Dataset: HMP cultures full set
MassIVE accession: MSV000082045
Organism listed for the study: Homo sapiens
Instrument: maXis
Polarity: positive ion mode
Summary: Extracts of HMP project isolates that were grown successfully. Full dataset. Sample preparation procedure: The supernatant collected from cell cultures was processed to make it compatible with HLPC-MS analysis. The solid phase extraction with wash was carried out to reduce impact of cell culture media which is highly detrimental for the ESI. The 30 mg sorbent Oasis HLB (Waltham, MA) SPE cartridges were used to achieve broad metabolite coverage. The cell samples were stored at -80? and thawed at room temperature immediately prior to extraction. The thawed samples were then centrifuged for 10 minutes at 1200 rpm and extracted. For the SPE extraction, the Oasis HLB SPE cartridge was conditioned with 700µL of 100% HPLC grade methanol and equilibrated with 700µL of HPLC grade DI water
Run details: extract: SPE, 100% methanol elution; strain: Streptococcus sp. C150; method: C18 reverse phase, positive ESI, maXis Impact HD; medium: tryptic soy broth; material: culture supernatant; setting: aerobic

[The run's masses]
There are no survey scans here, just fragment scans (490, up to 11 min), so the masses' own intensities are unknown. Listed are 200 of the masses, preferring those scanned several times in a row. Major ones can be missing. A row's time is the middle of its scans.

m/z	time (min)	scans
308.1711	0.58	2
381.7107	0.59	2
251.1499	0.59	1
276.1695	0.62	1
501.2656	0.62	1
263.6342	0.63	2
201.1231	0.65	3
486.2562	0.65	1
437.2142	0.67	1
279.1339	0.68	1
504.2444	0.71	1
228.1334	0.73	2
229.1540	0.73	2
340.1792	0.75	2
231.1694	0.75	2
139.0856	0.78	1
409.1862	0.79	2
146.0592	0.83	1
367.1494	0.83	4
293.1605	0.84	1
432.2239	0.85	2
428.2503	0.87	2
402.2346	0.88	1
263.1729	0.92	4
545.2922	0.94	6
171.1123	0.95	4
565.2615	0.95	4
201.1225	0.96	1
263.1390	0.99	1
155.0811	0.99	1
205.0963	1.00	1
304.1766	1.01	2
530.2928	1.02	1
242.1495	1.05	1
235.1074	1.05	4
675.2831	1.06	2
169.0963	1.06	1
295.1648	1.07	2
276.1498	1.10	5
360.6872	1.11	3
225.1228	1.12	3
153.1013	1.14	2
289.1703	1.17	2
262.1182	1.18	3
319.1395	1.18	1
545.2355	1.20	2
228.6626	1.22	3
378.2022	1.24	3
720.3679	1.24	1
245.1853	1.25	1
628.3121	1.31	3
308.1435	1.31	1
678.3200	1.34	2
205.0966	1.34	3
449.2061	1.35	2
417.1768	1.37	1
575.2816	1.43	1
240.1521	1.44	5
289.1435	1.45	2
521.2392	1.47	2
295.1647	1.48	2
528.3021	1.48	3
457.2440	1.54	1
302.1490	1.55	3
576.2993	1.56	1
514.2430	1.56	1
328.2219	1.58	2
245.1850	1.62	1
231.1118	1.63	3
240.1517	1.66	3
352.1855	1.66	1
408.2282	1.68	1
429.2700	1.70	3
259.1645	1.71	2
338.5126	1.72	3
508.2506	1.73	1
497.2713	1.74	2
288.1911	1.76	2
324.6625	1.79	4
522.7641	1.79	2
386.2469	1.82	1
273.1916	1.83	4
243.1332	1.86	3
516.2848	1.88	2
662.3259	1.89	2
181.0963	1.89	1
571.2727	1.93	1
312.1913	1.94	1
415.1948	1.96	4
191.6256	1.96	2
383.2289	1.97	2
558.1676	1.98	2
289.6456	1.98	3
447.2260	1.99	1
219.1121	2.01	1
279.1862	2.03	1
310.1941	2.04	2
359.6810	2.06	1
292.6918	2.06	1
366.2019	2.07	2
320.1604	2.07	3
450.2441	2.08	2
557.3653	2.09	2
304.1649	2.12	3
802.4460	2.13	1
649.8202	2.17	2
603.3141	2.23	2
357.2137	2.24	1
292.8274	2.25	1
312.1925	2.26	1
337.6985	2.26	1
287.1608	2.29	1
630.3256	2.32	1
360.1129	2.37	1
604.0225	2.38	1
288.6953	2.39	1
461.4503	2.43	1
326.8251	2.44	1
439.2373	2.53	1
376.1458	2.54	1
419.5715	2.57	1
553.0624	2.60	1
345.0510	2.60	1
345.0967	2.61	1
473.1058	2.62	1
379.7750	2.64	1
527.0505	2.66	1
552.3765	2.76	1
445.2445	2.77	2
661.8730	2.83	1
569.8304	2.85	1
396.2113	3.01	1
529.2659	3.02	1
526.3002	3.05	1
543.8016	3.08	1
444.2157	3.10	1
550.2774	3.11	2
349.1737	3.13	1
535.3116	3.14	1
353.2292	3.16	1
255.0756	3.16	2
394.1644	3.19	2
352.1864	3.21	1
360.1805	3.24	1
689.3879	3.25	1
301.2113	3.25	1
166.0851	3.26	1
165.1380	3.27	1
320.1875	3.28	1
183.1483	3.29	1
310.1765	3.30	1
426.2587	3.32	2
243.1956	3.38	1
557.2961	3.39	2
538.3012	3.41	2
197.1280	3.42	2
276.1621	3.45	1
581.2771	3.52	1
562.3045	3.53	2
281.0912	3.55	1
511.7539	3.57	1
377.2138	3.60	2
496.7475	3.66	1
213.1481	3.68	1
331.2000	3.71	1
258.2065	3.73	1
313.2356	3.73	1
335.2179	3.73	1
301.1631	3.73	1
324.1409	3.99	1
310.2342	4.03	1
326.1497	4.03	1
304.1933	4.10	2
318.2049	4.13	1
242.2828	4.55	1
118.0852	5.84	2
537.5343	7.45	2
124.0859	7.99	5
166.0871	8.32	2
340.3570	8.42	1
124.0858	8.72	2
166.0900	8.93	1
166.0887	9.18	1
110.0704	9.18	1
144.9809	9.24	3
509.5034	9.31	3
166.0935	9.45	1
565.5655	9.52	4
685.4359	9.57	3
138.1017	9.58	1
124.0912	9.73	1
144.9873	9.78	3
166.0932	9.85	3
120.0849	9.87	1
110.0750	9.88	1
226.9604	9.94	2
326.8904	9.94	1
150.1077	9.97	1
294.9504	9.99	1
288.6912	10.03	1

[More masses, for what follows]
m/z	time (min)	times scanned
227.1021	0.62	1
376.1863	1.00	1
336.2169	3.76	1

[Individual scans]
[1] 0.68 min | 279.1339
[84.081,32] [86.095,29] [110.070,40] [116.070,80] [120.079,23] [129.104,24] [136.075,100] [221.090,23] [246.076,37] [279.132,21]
[M+H]+ of C14H18N2O4; a weak lead is tyrosyl-proline, NC(Cc1ccc(O)cc1)C(=O)N1CCCC1C(=O)O or something close to it.
Candidates for C14H18N2O4 [M+H]+, with the chance of each: tyrosyl-proline, NC(Cc1ccc(O)cc1)C(=O)N1CCCC1C(=O)O (18%); none of these (82%)
Peak formulas, by exact mass: m/z 84.081 C5H10N+ (C9H9NO4 lost); m/z 86.095 C5H12N+ (C9H7NO4 lost); m/z 116.070 C5H10NO2+ (C9H9NO2 lost); m/z 136.075 C8H10NO+ (C6H9NO3 lost); m/z 221.090 C11H13N2O3+ (C3H6O lost); m/z 279.132 precursor

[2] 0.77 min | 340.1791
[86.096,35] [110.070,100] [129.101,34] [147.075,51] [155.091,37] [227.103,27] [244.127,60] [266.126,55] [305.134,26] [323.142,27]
[M+H]+ of C18H21N5O2; a weak lead is Alogliptin, Cn1c(=O)cc(N2CCCC(N)C2)n(Cc2ccccc2C#N)c1=O or something close to it. A better scan would help confirm this.
Candidates for C18H21N5O2 [M+H]+, with the chance of each: Alogliptin, Cn1c(=O)cc(N2CCCC(N)C2)n(Cc2ccccc2C#N)c1=O (33%); none of these (67%)
Peak formulas, by exact mass: m/z 86.096 C5H12N+; m/z 110.070 C5H8N3+; m/z 129.101 C6H13N2O+; m/z 227.103 C13H13N3O+•

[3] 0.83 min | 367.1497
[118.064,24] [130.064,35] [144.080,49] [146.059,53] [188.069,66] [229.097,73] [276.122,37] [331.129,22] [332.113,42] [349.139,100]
[M+H]+ of C17H22N2O7; probably 1-beta-D-Glucopyranosyl-L-tryptophan, NC(Cc1cn(C2OC(CO)C(O)C(O)C2O)c2ccccc12)C(=O)O or a near isomer.
Peak formulas, by exact mass: m/z 118.064 C8H8N+; m/z 130.064 C9H8N+; m/z 144.080 C10H10N+; m/z 146.059 C9H8NO+; m/z 188.069 C11H10NO2+ (C6H13NO5 lost); m/z 229.097 C13H13N2O2+ (C4H10O5 lost); m/z 276.122 C15H18NO4+ (C2H5NO3 lost); m/z 331.129 C17H19N2O5+ (2 H2O lost); m/z 332.113 C17H18NO6+ (H2O + NH3 lost); m/z 349.139 C17H21N2O6+ (H2O lost)

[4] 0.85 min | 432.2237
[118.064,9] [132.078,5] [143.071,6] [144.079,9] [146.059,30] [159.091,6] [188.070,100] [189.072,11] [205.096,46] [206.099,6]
[M+H]+ of C21H29N5O5; a weak lead is CC(C)CC(NC(=O)C(N)CC(N)=O)C(=O)NC(Cc1c[nH]c2ccccc12)C(=O)O or something close to it.
Candidates for C21H29N5O5 [M+H]+, with the chance of each: CC(C)CC(NC(=O)C(N)CC(N)=O)C(=O)NC(Cc1c[nH]c2ccccc12)C(=O)O (23%); CCC(C)C(NC(=O)C(N)CC(N)=O)C(=O)NC(Cc1c[nH]c2ccccc12)C(=O)O (7%); none of these (70%)
Peak formulas, by exact mass: m/z 118.064 C8H8N+; m/z 143.071 C7H11O3+; m/z 144.079 C10H10N+; m/z 146.059 C9H8NO+; m/z 159.091 C10H11N2+; m/z 188.070 C11H10NO2+; m/z 205.096 C11H13N2O2+

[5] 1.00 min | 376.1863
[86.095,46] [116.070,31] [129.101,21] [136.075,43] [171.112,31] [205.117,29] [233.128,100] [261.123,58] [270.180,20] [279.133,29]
[M+H]+ of C19H25N3O5; a weak lead is Pro-Tyr-Pro, O=C(NC(Cc1ccc(O)cc1)C(=O)N1CCCC1C(=O)O)C1CCCN1 or something close to it.
Candidates for C19H25N3O5 [M+H]+, with the chance of each: Pro-Tyr-Pro, O=C(NC(Cc1ccc(O)cc1)C(=O)N1CCCC1C(=O)O)C1CCCN1 (17%); none of these (83%)
Peak formulas, by exact mass: m/z 86.095 C5H12N+; m/z 116.070 C5H10NO2+; m/z 136.075 C8H10NO+; m/z 171.112 C8H15N2O2+; m/z 205.117 C8H17N2O4+ (C11H9NO lost); m/z 233.128 C13H17N2O2+ (C6H9NO3 lost); m/z 261.123 C14H17N2O3+ (C5H9NO2 lost); m/z 279.133 C14H19N2O4+ (C5H7NO lost)

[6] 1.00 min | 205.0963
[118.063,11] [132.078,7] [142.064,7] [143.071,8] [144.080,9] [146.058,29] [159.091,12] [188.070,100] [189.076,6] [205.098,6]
Likely Tryptophan, NC(Cc1c[nH]c2ccccc12)C(=O)O (C11H12N2O2, [M+H]+). A better scan would help confirm this.
Candidates for C11H12N2O2 [M+H]+, with the chance of each: Tryptophan, NC(Cc1c[nH]c2ccccc12)C(=O)O (71%); none of these (29%)
Peak formulas, by exact mass: m/z 142.064 C10H8N+ (CH5NO2 lost); m/z 144.080 C10H10N+ (CH3NO2 lost); m/z 146.058 C9H8NO+ (C2H5NO lost); m/z 159.091 C10H11N2+ tryptophan immonium; m/z 188.070 C11H10NO2+ (NH3 lost); m/z 205.098 precursor

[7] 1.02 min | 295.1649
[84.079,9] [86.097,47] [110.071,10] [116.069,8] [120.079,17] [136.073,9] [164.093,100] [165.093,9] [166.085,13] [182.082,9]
[M+H]+ of C15H22N2O4; a weak lead is H-Leu-Tyr-OH, CC(C)CC(N)C(=O)NC(Cc1ccc(O)cc1)C(=O)O or something close to it.
Candidates for C15H22N2O4 [M+H]+, with the chance of each: H-Leu-Tyr-OH, CC(C)CC(N)C(=O)NC(Cc1ccc(O)cc1)C(=O)O (14%); Ile-Tyr, CCC(C)C(N)C(=O)NC(Cc1ccc(O)cc1)C(=O)O (8%); 2-(6-aminohexanoylamino)-3-(4-hydroxyphenyl)propanoic acid, NCCCCCC(=O)NC(Cc1ccc(O)cc1)C(=O)O (4%); none of these (74%)
Peak formulas, by exact mass: m/z 84.079 C5H10N+; m/z 86.097 C5H12N+; m/z 116.069 C5H10NO2+ (C10H13NO2 lost); m/z 164.093 C9H12N2O+•; m/z 166.085 C9H12NO2+ (C6H11NO2 lost); m/z 182.082 C9H12NO3+ (C6H11NO lost)

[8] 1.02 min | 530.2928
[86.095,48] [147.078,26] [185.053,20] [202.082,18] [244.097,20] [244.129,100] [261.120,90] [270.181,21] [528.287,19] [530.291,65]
[M+H]+ of C22H39N7O8; a weak lead is CCC(C)C(N)C(=O)NCC(=O)NC(C(=O)NC(CC(N)=O)C(=O)NC(CCC(N)=O)C(=O)O)C(C)C or something close to it.
Candidates for C22H39N7O8 [M+H]+, with the chance of each: CCC(C)C(N)C(=O)NCC(=O)NC(C(=O)NC(CC(N)=O)C(=O)NC(CCC(N)=O)C(=O)O)C(C)C (17%); CC(C)CC(N)C(=O)NCC(=O)NC(C(=O)NC(CC(N)=O)C(=O)NC(CCC(N)=O)C(=O)O)C(C)C (in silico) (3%); none of these (80%)
Peak formulas, by exact mass: m/z 86.095 C5H12N+; m/z 147.078 C8H9N3+•; m/z 244.097 C14H14NO3+; m/z 270.181 C13H24N3O3+

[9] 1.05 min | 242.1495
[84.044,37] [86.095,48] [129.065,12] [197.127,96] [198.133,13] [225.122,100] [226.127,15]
[M+H]+ of C11H19N3O3; a weak lead is CC(C)CC1NC(=O)C(CCC(N)=O)NC1=O or something close to it.
Peak formulas, by exact mass: m/z 84.044 C4H6NO+ (C7H14N2O2 lost); m/z 86.095 C5H12N+ (C6H8N2O3 lost); m/z 129.065 C5H9N2O2+ (C6H11NO lost); m/z 197.127 C10H17N2O2+ (CH3NO lost); m/z 225.122 C11H17N2O3+ (NH3 lost)

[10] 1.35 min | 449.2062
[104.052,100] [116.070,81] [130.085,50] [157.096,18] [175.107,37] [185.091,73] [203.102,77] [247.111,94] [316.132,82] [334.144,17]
[M+H]+ of C18H32N4O7S; probably CSCCC(NC(=O)C(NC(=O)C(N)C(C)O)C(C)O)C(=O)N1CCCC1C(=O)O or a near isomer.
Peak formulas, by exact mass: m/z 104.052 C4H10NS+; m/z 116.070 C5H10NO2+; m/z 130.085 C6H12NO2+; m/z 157.096 C7H13N2O2+; m/z 175.107 C7H15N2O3+; m/z 185.091 C8H13N2O3+; m/z 203.102 C8H15N2O4+; m/z 247.111 C10H19N2O3S+; m/z 316.132 C13H22N3O4S+ (C5H11NO3 lost)

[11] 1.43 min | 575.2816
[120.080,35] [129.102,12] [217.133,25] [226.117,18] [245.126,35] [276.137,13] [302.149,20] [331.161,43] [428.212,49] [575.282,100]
[M+H]+ of C27H38N6O8; probably NC(=O)CCC(NC(=O)C1CCCN1C(=O)C1CCCN1C(=O)C(N)Cc1ccccc1)C(=O)NC(CO)C(=O)O or a near isomer.
Peak formulas, by exact mass: m/z 129.102 C6H13N2O+; m/z 217.133 C13H17N2O+; m/z 226.117 C10H16N3O3+; m/z 276.137 C19H18NO+; m/z 302.149 C16H20N3O3+; m/z 331.161 C13H23N4O6+; m/z 428.212 C18H30N5O7+ (C9H9NO lost); m/z 575.282 precursor

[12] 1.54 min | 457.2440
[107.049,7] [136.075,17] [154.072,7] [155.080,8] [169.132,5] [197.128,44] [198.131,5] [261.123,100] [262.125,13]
[M+H]+ of C24H32N4O5; a weak lead is Mabetailiamide, CC(C)C1NC(=O)C2CCCN2C(=O)C(Cc2ccc(O)cc2)NC(=O)C2CCCN2C1=O or something close to it. Class: Carboxylic acids and derivatives.
Peak formulas, by exact mass: m/z 107.049 C7H7O+; m/z 136.075 C8H10NO+; m/z 169.132 C9H17N2O+; m/z 197.128 C10H17N2O2+; m/z 261.123 C14H17N2O3+ (C10H16N2O2 lost)

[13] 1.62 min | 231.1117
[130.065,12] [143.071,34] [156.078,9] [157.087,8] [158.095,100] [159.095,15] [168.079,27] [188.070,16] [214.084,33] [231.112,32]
C13H14N2O2, seen as [M+H]+. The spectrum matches Tetrahydroharman-3-carboxylic acid, CC1NC(C(=O)O)Cc2c1[nH]c1ccccc21 (MSI level 2).
Peak formulas, by exact mass: m/z 130.065 C9H8N+ indolylmethyl (quinolinium); m/z 158.095 C11H12N+ (C2H3NO2 lost); m/z 168.079 C12H10N+ (CH5NO2 lost); m/z 188.070 C11H10NO2+ (C2H5N lost); m/z 214.084 C13H12NO2+ (NH3 lost); m/z 231.112 precursor

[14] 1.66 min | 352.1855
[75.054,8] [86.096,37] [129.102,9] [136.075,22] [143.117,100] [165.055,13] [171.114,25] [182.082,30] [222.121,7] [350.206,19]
[M+H]+ of C17H25N3O5; a weak lead is Gly-Leu-Tyr, CC(C)CC(NC(=O)CN)C(=O)NC(Cc1ccc(O)cc1)C(=O)O or something close to it.
Candidates for C17H25N3O5 [M+H]+, with the chance of each: Gly-Leu-Tyr, CC(C)CC(NC(=O)CN)C(=O)NC(Cc1ccc(O)cc1)C(=O)O (29%); Gly-Ile-Tyr, CCC(C)C(NC(=O)CN)C(=O)NC(Cc1ccc(O)cc1)C(=O)O (16%); none of these (55%)
Peak formulas, by exact mass: m/z 75.054 C2H7N2O+; m/z 86.096 C5H12N+; m/z 129.102 C6H13N2O+; m/z 136.075 C8H10NO+; m/z 143.117 C7H15N2O+; m/z 165.055 C9H9O3+ (C8H17N3O2 lost); m/z 182.082 C9H12NO3+ (C8H14N2O2 lost)

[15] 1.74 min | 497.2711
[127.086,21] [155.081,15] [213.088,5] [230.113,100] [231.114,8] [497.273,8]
[M+H]+ of C22H36N6O7; a weak lead is CCC(C)C(NC(=O)C1CCCN1C(=O)CN)C(=O)N1CCCC1C(=O)NC(CC(N)=O)C(=O)O or something close to it.
Peak formulas, by exact mass: m/z 127.086 C6H11N2O+; m/z 155.081 C7H11N2O2+; m/z 230.113 C9H16N3O4+; m/z 497.273 precursor

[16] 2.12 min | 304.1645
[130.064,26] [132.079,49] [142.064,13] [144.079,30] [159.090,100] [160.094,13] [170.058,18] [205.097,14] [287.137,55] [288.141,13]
[M+H]+ of C16H21N3O3; probably tryptophylvaline, CC(C)C(NC(=O)C(N)Cc1c[nH]c2ccccc12)C(=O)O or a near isomer.
Peak formulas, by exact mass: m/z 130.064 C9H8N+ (C7H14N2O3 lost); m/z 132.079 C9H10N+ (C7H12N2O3 lost); m/z 142.064 C10H8N+ (C6H14N2O3 lost); m/z 159.090 C10H11N2+ (C6H11NO3 lost); m/z 170.058 C11H8NO+ (C5H14N2O2 lost); m/z 205.097 C11H13N2O2+ (C5H9NO lost); m/z 287.137 C16H19N2O3+ (NH3 lost)

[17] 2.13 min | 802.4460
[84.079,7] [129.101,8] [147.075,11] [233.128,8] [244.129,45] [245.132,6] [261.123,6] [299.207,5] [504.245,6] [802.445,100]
[M+H]+ of C38H59N9O10; a weak lead is CC(NC(=O)C(N)CCCCN)C(=O)NC(C(=O)N1CCCC1C(=O)NC(Cc1ccc(O)cc1)C(=O)N1CCCC1C(=O)NC(CCC(N)=O)C(=O)O)C(C)C or something close to it. Class: Carboxylic acids and derivatives.
Peak formulas, by exact mass: m/z 84.079 C5H10N+; m/z 129.101 C6H13N2O+; m/z 147.075 C5H11N2O3+; m/z 233.128 C13H17N2O2+; m/z 261.123 C14H17N2O3+; m/z 299.207 C14H27N4O3+; m/z 802.445 precursor

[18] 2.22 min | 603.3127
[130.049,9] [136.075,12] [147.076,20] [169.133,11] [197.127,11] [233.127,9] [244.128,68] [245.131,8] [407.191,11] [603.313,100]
[M+H]+ of C29H42N6O8; probably CC(C)C(N)C(=O)N1CCCC1C(=O)NC(Cc1ccc(O)cc1)C(=O)N1CCCC1C(=O)NC(CCC(N)=O)C(=O)O or a near isomer.
Peak formulas, by exact mass: m/z 130.049 C5H8NO3+; m/z 136.075 C8H10NO+; m/z 147.076 C5H11N2O3+; m/z 169.133 C9H17N2O+; m/z 197.127 C10H17N2O2+; m/z 233.127 C13H17N2O2+; m/z 244.128 C10H18N3O4+; m/z 407.191 C19H27N4O6+ (C10H16N2O2 lost); m/z 603.313 precursor

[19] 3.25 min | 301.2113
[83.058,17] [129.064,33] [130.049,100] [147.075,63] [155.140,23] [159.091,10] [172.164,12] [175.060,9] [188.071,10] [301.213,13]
[M+H]+ of C15H28N2O4; probably Gln-C10:0, CCCCCCCCCC(=O)NC(CCC(N)=O)C(=O)O or a near isomer.
Candidates for C15H28N2O4 [M+H]+, with the chance of each: Gln-C10:0, CCCCCCCCCC(=O)NC(CCC(N)=O)C(=O)O (31%); none of these (69%)
Peak formulas, by exact mass: m/z 130.049 C5H8NO3+ (C10H21NO lost); m/z 147.075 C5H11N2O3+ (C10H18O lost); m/z 159.091 C10H11N2+; m/z 301.213 precursor

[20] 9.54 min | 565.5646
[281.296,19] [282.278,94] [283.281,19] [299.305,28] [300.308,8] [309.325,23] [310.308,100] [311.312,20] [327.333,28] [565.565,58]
[M+H]+ of C36H72N2O2; probably N-[2-(hexadecanoylamino)ethyl]octadecanamide, CCCCCCCCCCCCCCCCCC(=O)NCCNC(=O)CCCCCCCCCCCCCCC or a near isomer.
Peak formulas, by exact mass: m/z 281.296 C18H37N2+; m/z 282.278 C18H36NO+; m/z 299.305 C18H39N2O+; m/z 309.325 C20H41N2+; m/z 310.308 C20H40NO+; m/z 565.565 precursor

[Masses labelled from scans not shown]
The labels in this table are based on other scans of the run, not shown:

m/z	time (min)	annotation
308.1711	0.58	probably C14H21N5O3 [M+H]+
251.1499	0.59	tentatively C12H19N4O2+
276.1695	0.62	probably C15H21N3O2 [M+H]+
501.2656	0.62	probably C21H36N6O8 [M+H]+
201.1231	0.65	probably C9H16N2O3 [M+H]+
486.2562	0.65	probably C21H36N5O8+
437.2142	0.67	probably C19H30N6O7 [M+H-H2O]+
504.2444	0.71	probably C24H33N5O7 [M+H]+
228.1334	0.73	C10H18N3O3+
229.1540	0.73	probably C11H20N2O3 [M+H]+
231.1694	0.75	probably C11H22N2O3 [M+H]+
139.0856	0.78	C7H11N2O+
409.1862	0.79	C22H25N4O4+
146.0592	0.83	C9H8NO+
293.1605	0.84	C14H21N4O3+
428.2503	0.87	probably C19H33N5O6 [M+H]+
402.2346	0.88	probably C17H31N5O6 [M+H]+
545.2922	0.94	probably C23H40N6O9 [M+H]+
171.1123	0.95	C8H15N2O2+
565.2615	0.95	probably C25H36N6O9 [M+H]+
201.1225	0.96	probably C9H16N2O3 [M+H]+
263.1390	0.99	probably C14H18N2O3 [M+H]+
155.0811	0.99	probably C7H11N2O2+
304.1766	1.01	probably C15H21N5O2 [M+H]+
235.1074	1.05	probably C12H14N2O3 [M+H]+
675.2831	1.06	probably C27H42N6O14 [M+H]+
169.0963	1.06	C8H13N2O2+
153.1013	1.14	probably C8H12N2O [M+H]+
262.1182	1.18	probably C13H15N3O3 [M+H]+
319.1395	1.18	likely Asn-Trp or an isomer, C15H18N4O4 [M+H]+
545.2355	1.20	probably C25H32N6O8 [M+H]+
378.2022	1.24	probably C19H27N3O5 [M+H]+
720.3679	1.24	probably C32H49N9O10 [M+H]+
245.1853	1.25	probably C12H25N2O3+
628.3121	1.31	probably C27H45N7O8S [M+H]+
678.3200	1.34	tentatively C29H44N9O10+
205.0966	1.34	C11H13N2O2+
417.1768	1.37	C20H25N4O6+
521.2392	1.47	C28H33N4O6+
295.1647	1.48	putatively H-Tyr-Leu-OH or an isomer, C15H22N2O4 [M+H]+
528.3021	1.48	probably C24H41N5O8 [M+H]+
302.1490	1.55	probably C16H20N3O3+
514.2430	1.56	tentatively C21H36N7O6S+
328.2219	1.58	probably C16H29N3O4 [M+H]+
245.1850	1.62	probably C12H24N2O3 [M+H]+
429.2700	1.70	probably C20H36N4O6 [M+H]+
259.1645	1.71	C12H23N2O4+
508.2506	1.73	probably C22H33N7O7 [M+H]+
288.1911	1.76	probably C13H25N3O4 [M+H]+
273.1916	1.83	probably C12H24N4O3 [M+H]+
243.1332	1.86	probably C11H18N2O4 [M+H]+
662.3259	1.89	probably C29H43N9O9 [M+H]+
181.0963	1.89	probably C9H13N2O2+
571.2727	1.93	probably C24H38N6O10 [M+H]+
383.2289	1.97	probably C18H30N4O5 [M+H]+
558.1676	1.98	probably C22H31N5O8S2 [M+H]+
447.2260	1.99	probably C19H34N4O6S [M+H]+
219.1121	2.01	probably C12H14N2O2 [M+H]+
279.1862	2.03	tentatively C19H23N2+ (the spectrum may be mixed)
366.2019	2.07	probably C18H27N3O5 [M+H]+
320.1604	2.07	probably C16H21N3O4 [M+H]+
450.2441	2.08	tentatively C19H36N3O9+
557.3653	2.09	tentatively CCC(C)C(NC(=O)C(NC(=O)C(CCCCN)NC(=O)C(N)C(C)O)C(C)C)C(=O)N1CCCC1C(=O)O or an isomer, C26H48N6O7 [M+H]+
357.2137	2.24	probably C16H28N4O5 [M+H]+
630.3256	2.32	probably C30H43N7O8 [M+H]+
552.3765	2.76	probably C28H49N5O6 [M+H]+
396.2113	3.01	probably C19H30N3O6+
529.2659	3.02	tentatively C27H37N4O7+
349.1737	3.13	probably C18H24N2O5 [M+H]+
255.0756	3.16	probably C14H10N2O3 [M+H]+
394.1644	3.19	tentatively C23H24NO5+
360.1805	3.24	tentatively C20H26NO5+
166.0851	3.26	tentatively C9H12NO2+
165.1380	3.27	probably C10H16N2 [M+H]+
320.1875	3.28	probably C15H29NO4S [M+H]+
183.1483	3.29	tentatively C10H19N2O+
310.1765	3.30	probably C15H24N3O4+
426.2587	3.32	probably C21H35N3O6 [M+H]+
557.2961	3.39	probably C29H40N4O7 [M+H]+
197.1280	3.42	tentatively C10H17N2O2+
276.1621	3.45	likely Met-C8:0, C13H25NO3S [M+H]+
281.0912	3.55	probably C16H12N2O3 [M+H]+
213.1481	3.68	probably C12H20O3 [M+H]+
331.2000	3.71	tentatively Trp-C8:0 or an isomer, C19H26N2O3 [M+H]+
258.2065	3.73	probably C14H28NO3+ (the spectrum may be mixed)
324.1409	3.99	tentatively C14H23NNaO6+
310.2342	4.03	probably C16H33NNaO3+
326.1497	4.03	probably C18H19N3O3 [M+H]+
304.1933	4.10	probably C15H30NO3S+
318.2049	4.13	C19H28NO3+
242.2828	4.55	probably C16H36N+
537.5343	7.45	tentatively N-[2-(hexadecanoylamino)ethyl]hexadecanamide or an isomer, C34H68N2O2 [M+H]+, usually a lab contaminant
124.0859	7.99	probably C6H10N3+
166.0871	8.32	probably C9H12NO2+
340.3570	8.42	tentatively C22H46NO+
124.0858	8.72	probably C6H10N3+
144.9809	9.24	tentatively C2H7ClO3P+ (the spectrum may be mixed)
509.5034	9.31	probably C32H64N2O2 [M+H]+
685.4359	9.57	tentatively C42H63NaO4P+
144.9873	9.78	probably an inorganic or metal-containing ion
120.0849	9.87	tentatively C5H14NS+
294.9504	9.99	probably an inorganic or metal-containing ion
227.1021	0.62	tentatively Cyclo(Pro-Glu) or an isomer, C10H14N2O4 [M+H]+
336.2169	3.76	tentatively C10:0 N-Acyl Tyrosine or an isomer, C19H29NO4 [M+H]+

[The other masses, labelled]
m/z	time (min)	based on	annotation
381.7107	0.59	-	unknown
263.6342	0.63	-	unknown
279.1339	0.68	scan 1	tentatively tyrosyl-proline or an isomer, C14H18N2O4 [M+H]+
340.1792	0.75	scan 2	tentatively Alogliptin or an isomer, C18H21N5O2 [M+H]+
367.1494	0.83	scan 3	likely 1-beta-D-Glucopyranosyl-L-tryptophan or an isomer, C17H22N2O7 [M+H]+
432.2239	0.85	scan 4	tentatively CC(C)CC(NC(=O)C(N)CC(N)=O)C(=O)NC(Cc1c[nH]c2ccccc12)C(=O)O or an isomer, C21H29N5O5 [M+H]+
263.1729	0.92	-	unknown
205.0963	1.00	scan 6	likely Tryptophan, C11H12N2O2 [M+H]+
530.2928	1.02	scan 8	tentatively CCC(C)C(N)C(=O)NCC(=O)NC(C(=O)NC(CC(N)=O)C(=O)NC(CCC(N)=O)C(=O)O)C(C)C or an isomer, C22H39N7O8 [M+H]+
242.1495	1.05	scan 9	tentatively CC(C)CC1NC(=O)C(CCC(N)=O)NC1=O or an isomer, C11H19N3O3 [M+H]+
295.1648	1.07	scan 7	tentatively H-Leu-Tyr-OH or an isomer, C15H22N2O4 [M+H]+
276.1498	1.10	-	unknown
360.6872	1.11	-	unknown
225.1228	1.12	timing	probably [M+H-NH3]+ of the molecule that gives 242.1495 (tentatively CC(C)CC1NC(=O)C(CCC(N)=O)NC1=O or an isomer)
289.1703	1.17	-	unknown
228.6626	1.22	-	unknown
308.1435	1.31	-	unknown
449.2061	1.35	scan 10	likely CSCCC(NC(=O)C(NC(=O)C(N)C(C)O)C(C)O)C(=O)N1CCCC1C(=O)O or an isomer, C18H32N4O7S [M+H]+
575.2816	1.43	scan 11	likely NC(=O)CCC(NC(=O)C1CCCN1C(=O)C1CCCN1C(=O)C(N)Cc1ccccc1)C(=O)NC(CO)C(=O)O or an isomer, C27H38N6O8 [M+H]+
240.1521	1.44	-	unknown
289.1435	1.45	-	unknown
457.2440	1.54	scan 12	tentatively Mabetailiamide or an isomer, C24H32N4O5 [M+H]+
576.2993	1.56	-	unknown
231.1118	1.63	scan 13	putatively Tetrahydroharman-3-carboxylic acid, C13H14N2O2 [M+H]+
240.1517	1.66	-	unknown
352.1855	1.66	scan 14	tentatively Gly-Leu-Tyr or an isomer, C17H25N3O5 [M+H]+
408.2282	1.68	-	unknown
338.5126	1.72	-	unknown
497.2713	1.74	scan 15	tentatively CCC(C)C(NC(=O)C1CCCN1C(=O)CN)C(=O)N1CCCC1C(=O)NC(CC(N)=O)C(=O)O or an isomer, C22H36N6O7 [M+H]+
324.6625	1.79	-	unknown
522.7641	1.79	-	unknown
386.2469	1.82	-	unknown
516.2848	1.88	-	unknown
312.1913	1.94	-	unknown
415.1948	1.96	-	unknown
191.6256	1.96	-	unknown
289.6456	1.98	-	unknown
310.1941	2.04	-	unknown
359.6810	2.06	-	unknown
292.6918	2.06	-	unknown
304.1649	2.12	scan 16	likely tryptophylvaline or an isomer, C16H21N3O3 [M+H]+
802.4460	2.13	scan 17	tentatively CC(NC(=O)C(N)CCCCN)C(=O)NC(C(=O)N1CCCC1C(=O)NC(Cc1ccc(O)cc1)C(=O)N1CCCC1C(=O)NC(CCC(N)=O)C(=O)O)C(C)C or an isomer, C38H59N9O10 [M+H]+
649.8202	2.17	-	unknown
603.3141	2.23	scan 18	likely CC(C)C(N)C(=O)N1CCCC1C(=O)NC(Cc1ccc(O)cc1)C(=O)N1CCCC1C(=O)NC(CCC(N)=O)C(=O)O or an isomer, C29H42N6O8 [M+H]+
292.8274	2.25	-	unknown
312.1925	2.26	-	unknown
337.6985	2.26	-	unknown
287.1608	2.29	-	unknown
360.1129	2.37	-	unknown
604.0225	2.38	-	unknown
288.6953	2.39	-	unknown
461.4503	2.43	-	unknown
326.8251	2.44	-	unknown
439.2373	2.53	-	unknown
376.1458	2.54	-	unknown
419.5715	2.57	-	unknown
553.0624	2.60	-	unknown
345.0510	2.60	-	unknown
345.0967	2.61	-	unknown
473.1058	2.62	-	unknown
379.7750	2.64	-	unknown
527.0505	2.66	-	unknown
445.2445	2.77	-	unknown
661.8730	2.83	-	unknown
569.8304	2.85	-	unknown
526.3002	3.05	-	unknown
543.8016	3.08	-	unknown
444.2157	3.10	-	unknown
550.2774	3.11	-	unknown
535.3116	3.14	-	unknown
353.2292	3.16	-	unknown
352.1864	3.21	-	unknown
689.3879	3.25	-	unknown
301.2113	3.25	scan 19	likely Gln-C10:0 or an isomer, C15H28N2O4 [M+H]+
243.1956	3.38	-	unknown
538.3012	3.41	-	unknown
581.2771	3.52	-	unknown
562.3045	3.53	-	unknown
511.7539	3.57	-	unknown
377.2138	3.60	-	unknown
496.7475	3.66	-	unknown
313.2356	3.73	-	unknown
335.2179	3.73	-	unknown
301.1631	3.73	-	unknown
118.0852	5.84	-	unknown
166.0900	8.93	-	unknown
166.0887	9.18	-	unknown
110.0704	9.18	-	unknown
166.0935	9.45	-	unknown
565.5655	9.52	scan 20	likely N-[2-(hexadecanoylamino)ethyl]octadecanamide or an isomer, C36H72N2O2 [M+H]+, usually a lab contaminant
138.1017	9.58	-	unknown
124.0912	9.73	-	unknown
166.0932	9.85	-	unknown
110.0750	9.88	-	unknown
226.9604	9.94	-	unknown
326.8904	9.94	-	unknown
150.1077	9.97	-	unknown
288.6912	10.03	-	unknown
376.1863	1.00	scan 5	tentatively Pro-Tyr-Pro or an isomer, C19H25N3O5 [M+H]+

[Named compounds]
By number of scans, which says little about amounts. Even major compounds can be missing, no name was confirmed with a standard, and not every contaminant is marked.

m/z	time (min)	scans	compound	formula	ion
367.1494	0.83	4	likely 1-beta-D-Glucopyranosyl-L-tryptophan or an isomer	C17H22N2O7	[M+H]+
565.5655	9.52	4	likely N-[2-(hexadecanoylamino)ethyl]octadecanamide or an isomer, usually a lab contaminant	C36H72N2O2	[M+H]+
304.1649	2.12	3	likely tryptophylvaline or an isomer	C16H21N3O3	[M+H]+
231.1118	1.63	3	putatively Tetrahydroharman-3-carboxylic acid	C13H14N2O2	[M+H]+
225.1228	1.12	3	tentatively CC(C)CC1NC(=O)C(CCC(N)=O)NC1=O or an isomer	C11H19N3O3	probably [M+H-NH3]+
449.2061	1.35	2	likely CSCCC(NC(=O)C(NC(=O)C(N)C(C)O)C(C)O)C(=O)N1CCCC1C(=O)O or an isomer	C18H32N4O7S	[M+H]+
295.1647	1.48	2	putatively H-Tyr-Leu-OH or an isomer	C15H22N2O4	[M+H]+
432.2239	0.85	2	tentatively CC(C)CC(NC(=O)C(N)CC(N)=O)C(=O)NC(Cc1c[nH]c2ccccc12)C(=O)O or an isomer	C21H29N5O5	[M+H]+
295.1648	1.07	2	tentatively H-Leu-Tyr-OH or an isomer	C15H22N2O4	[M+H]+
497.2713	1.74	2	tentatively CCC(C)C(NC(=O)C1CCCN1C(=O)CN)C(=O)N1CCCC1C(=O)NC(CC(N)=O)C(=O)O or an isomer	C22H36N6O7	[M+H]+
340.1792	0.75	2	tentatively Alogliptin or an isomer	C18H21N5O2	[M+H]+
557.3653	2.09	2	tentatively CCC(C)C(NC(=O)C(NC(=O)C(CCCCN)NC(=O)C(N)C(C)O)C(C)C)C(=O)N1CCCC1C(=O)O or an isomer	C26H48N6O7	[M+H]+
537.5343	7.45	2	tentatively N-[2-(hexadecanoylamino)ethyl]hexadecanamide or an isomer, usually a lab contaminant	C34H68N2O2	[M+H]+
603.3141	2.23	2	likely CC(C)C(N)C(=O)N1CCCC1C(=O)NC(Cc1ccc(O)cc1)C(=O)N1CCCC1C(=O)NC(CCC(N)=O)C(=O)O or an isomer	C29H42N6O8	[M+H]+
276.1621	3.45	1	likely Met-C8:0	C13H25NO3S	[M+H]+
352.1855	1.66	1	tentatively Gly-Leu-Tyr or an isomer	C17H25N3O5	[M+H]+
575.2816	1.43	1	likely NC(=O)CCC(NC(=O)C1CCCN1C(=O)C1CCCN1C(=O)C(N)Cc1ccccc1)C(=O)NC(CO)C(=O)O or an isomer	C27H38N6O8	[M+H]+
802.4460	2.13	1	tentatively CC(NC(=O)C(N)CCCCN)C(=O)NC(C(=O)N1CCCC1C(=O)NC(Cc1ccc(O)cc1)C(=O)N1CCCC1C(=O)NC(CCC(N)=O)C(=O)O)C(C)C or an isomer	C38H59N9O10	[M+H]+
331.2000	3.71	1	tentatively Trp-C8:0 or an isomer	C19H26N2O3	[M+H]+
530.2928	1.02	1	tentatively CCC(C)C(N)C(=O)NCC(=O)NC(C(=O)NC(CC(N)=O)C(=O)NC(CCC(N)=O)C(=O)O)C(C)C or an isomer	C22H39N7O8	[M+H]+
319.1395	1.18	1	likely Asn-Trp or an isomer	C15H18N4O4	[M+H]+
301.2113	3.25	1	likely Gln-C10:0 or an isomer	C15H28N2O4	[M+H]+
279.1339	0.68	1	tentatively tyrosyl-proline or an isomer	C14H18N2O4	[M+H]+
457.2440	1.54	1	tentatively Mabetailiamide or an isomer	C24H32N4O5	[M+H]+
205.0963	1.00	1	likely Tryptophan	C11H12N2O2	[M+H]+
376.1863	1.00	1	tentatively Pro-Tyr-Pro or an isomer	C19H25N3O5	[M+H]+
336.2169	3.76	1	tentatively C10:0 N-Acyl Tyrosine or an isomer	C19H29NO4	[M+H]+
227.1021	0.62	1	tentatively Cyclo(Pro-Glu) or an isomer	C10H14N2O4	[M+H]+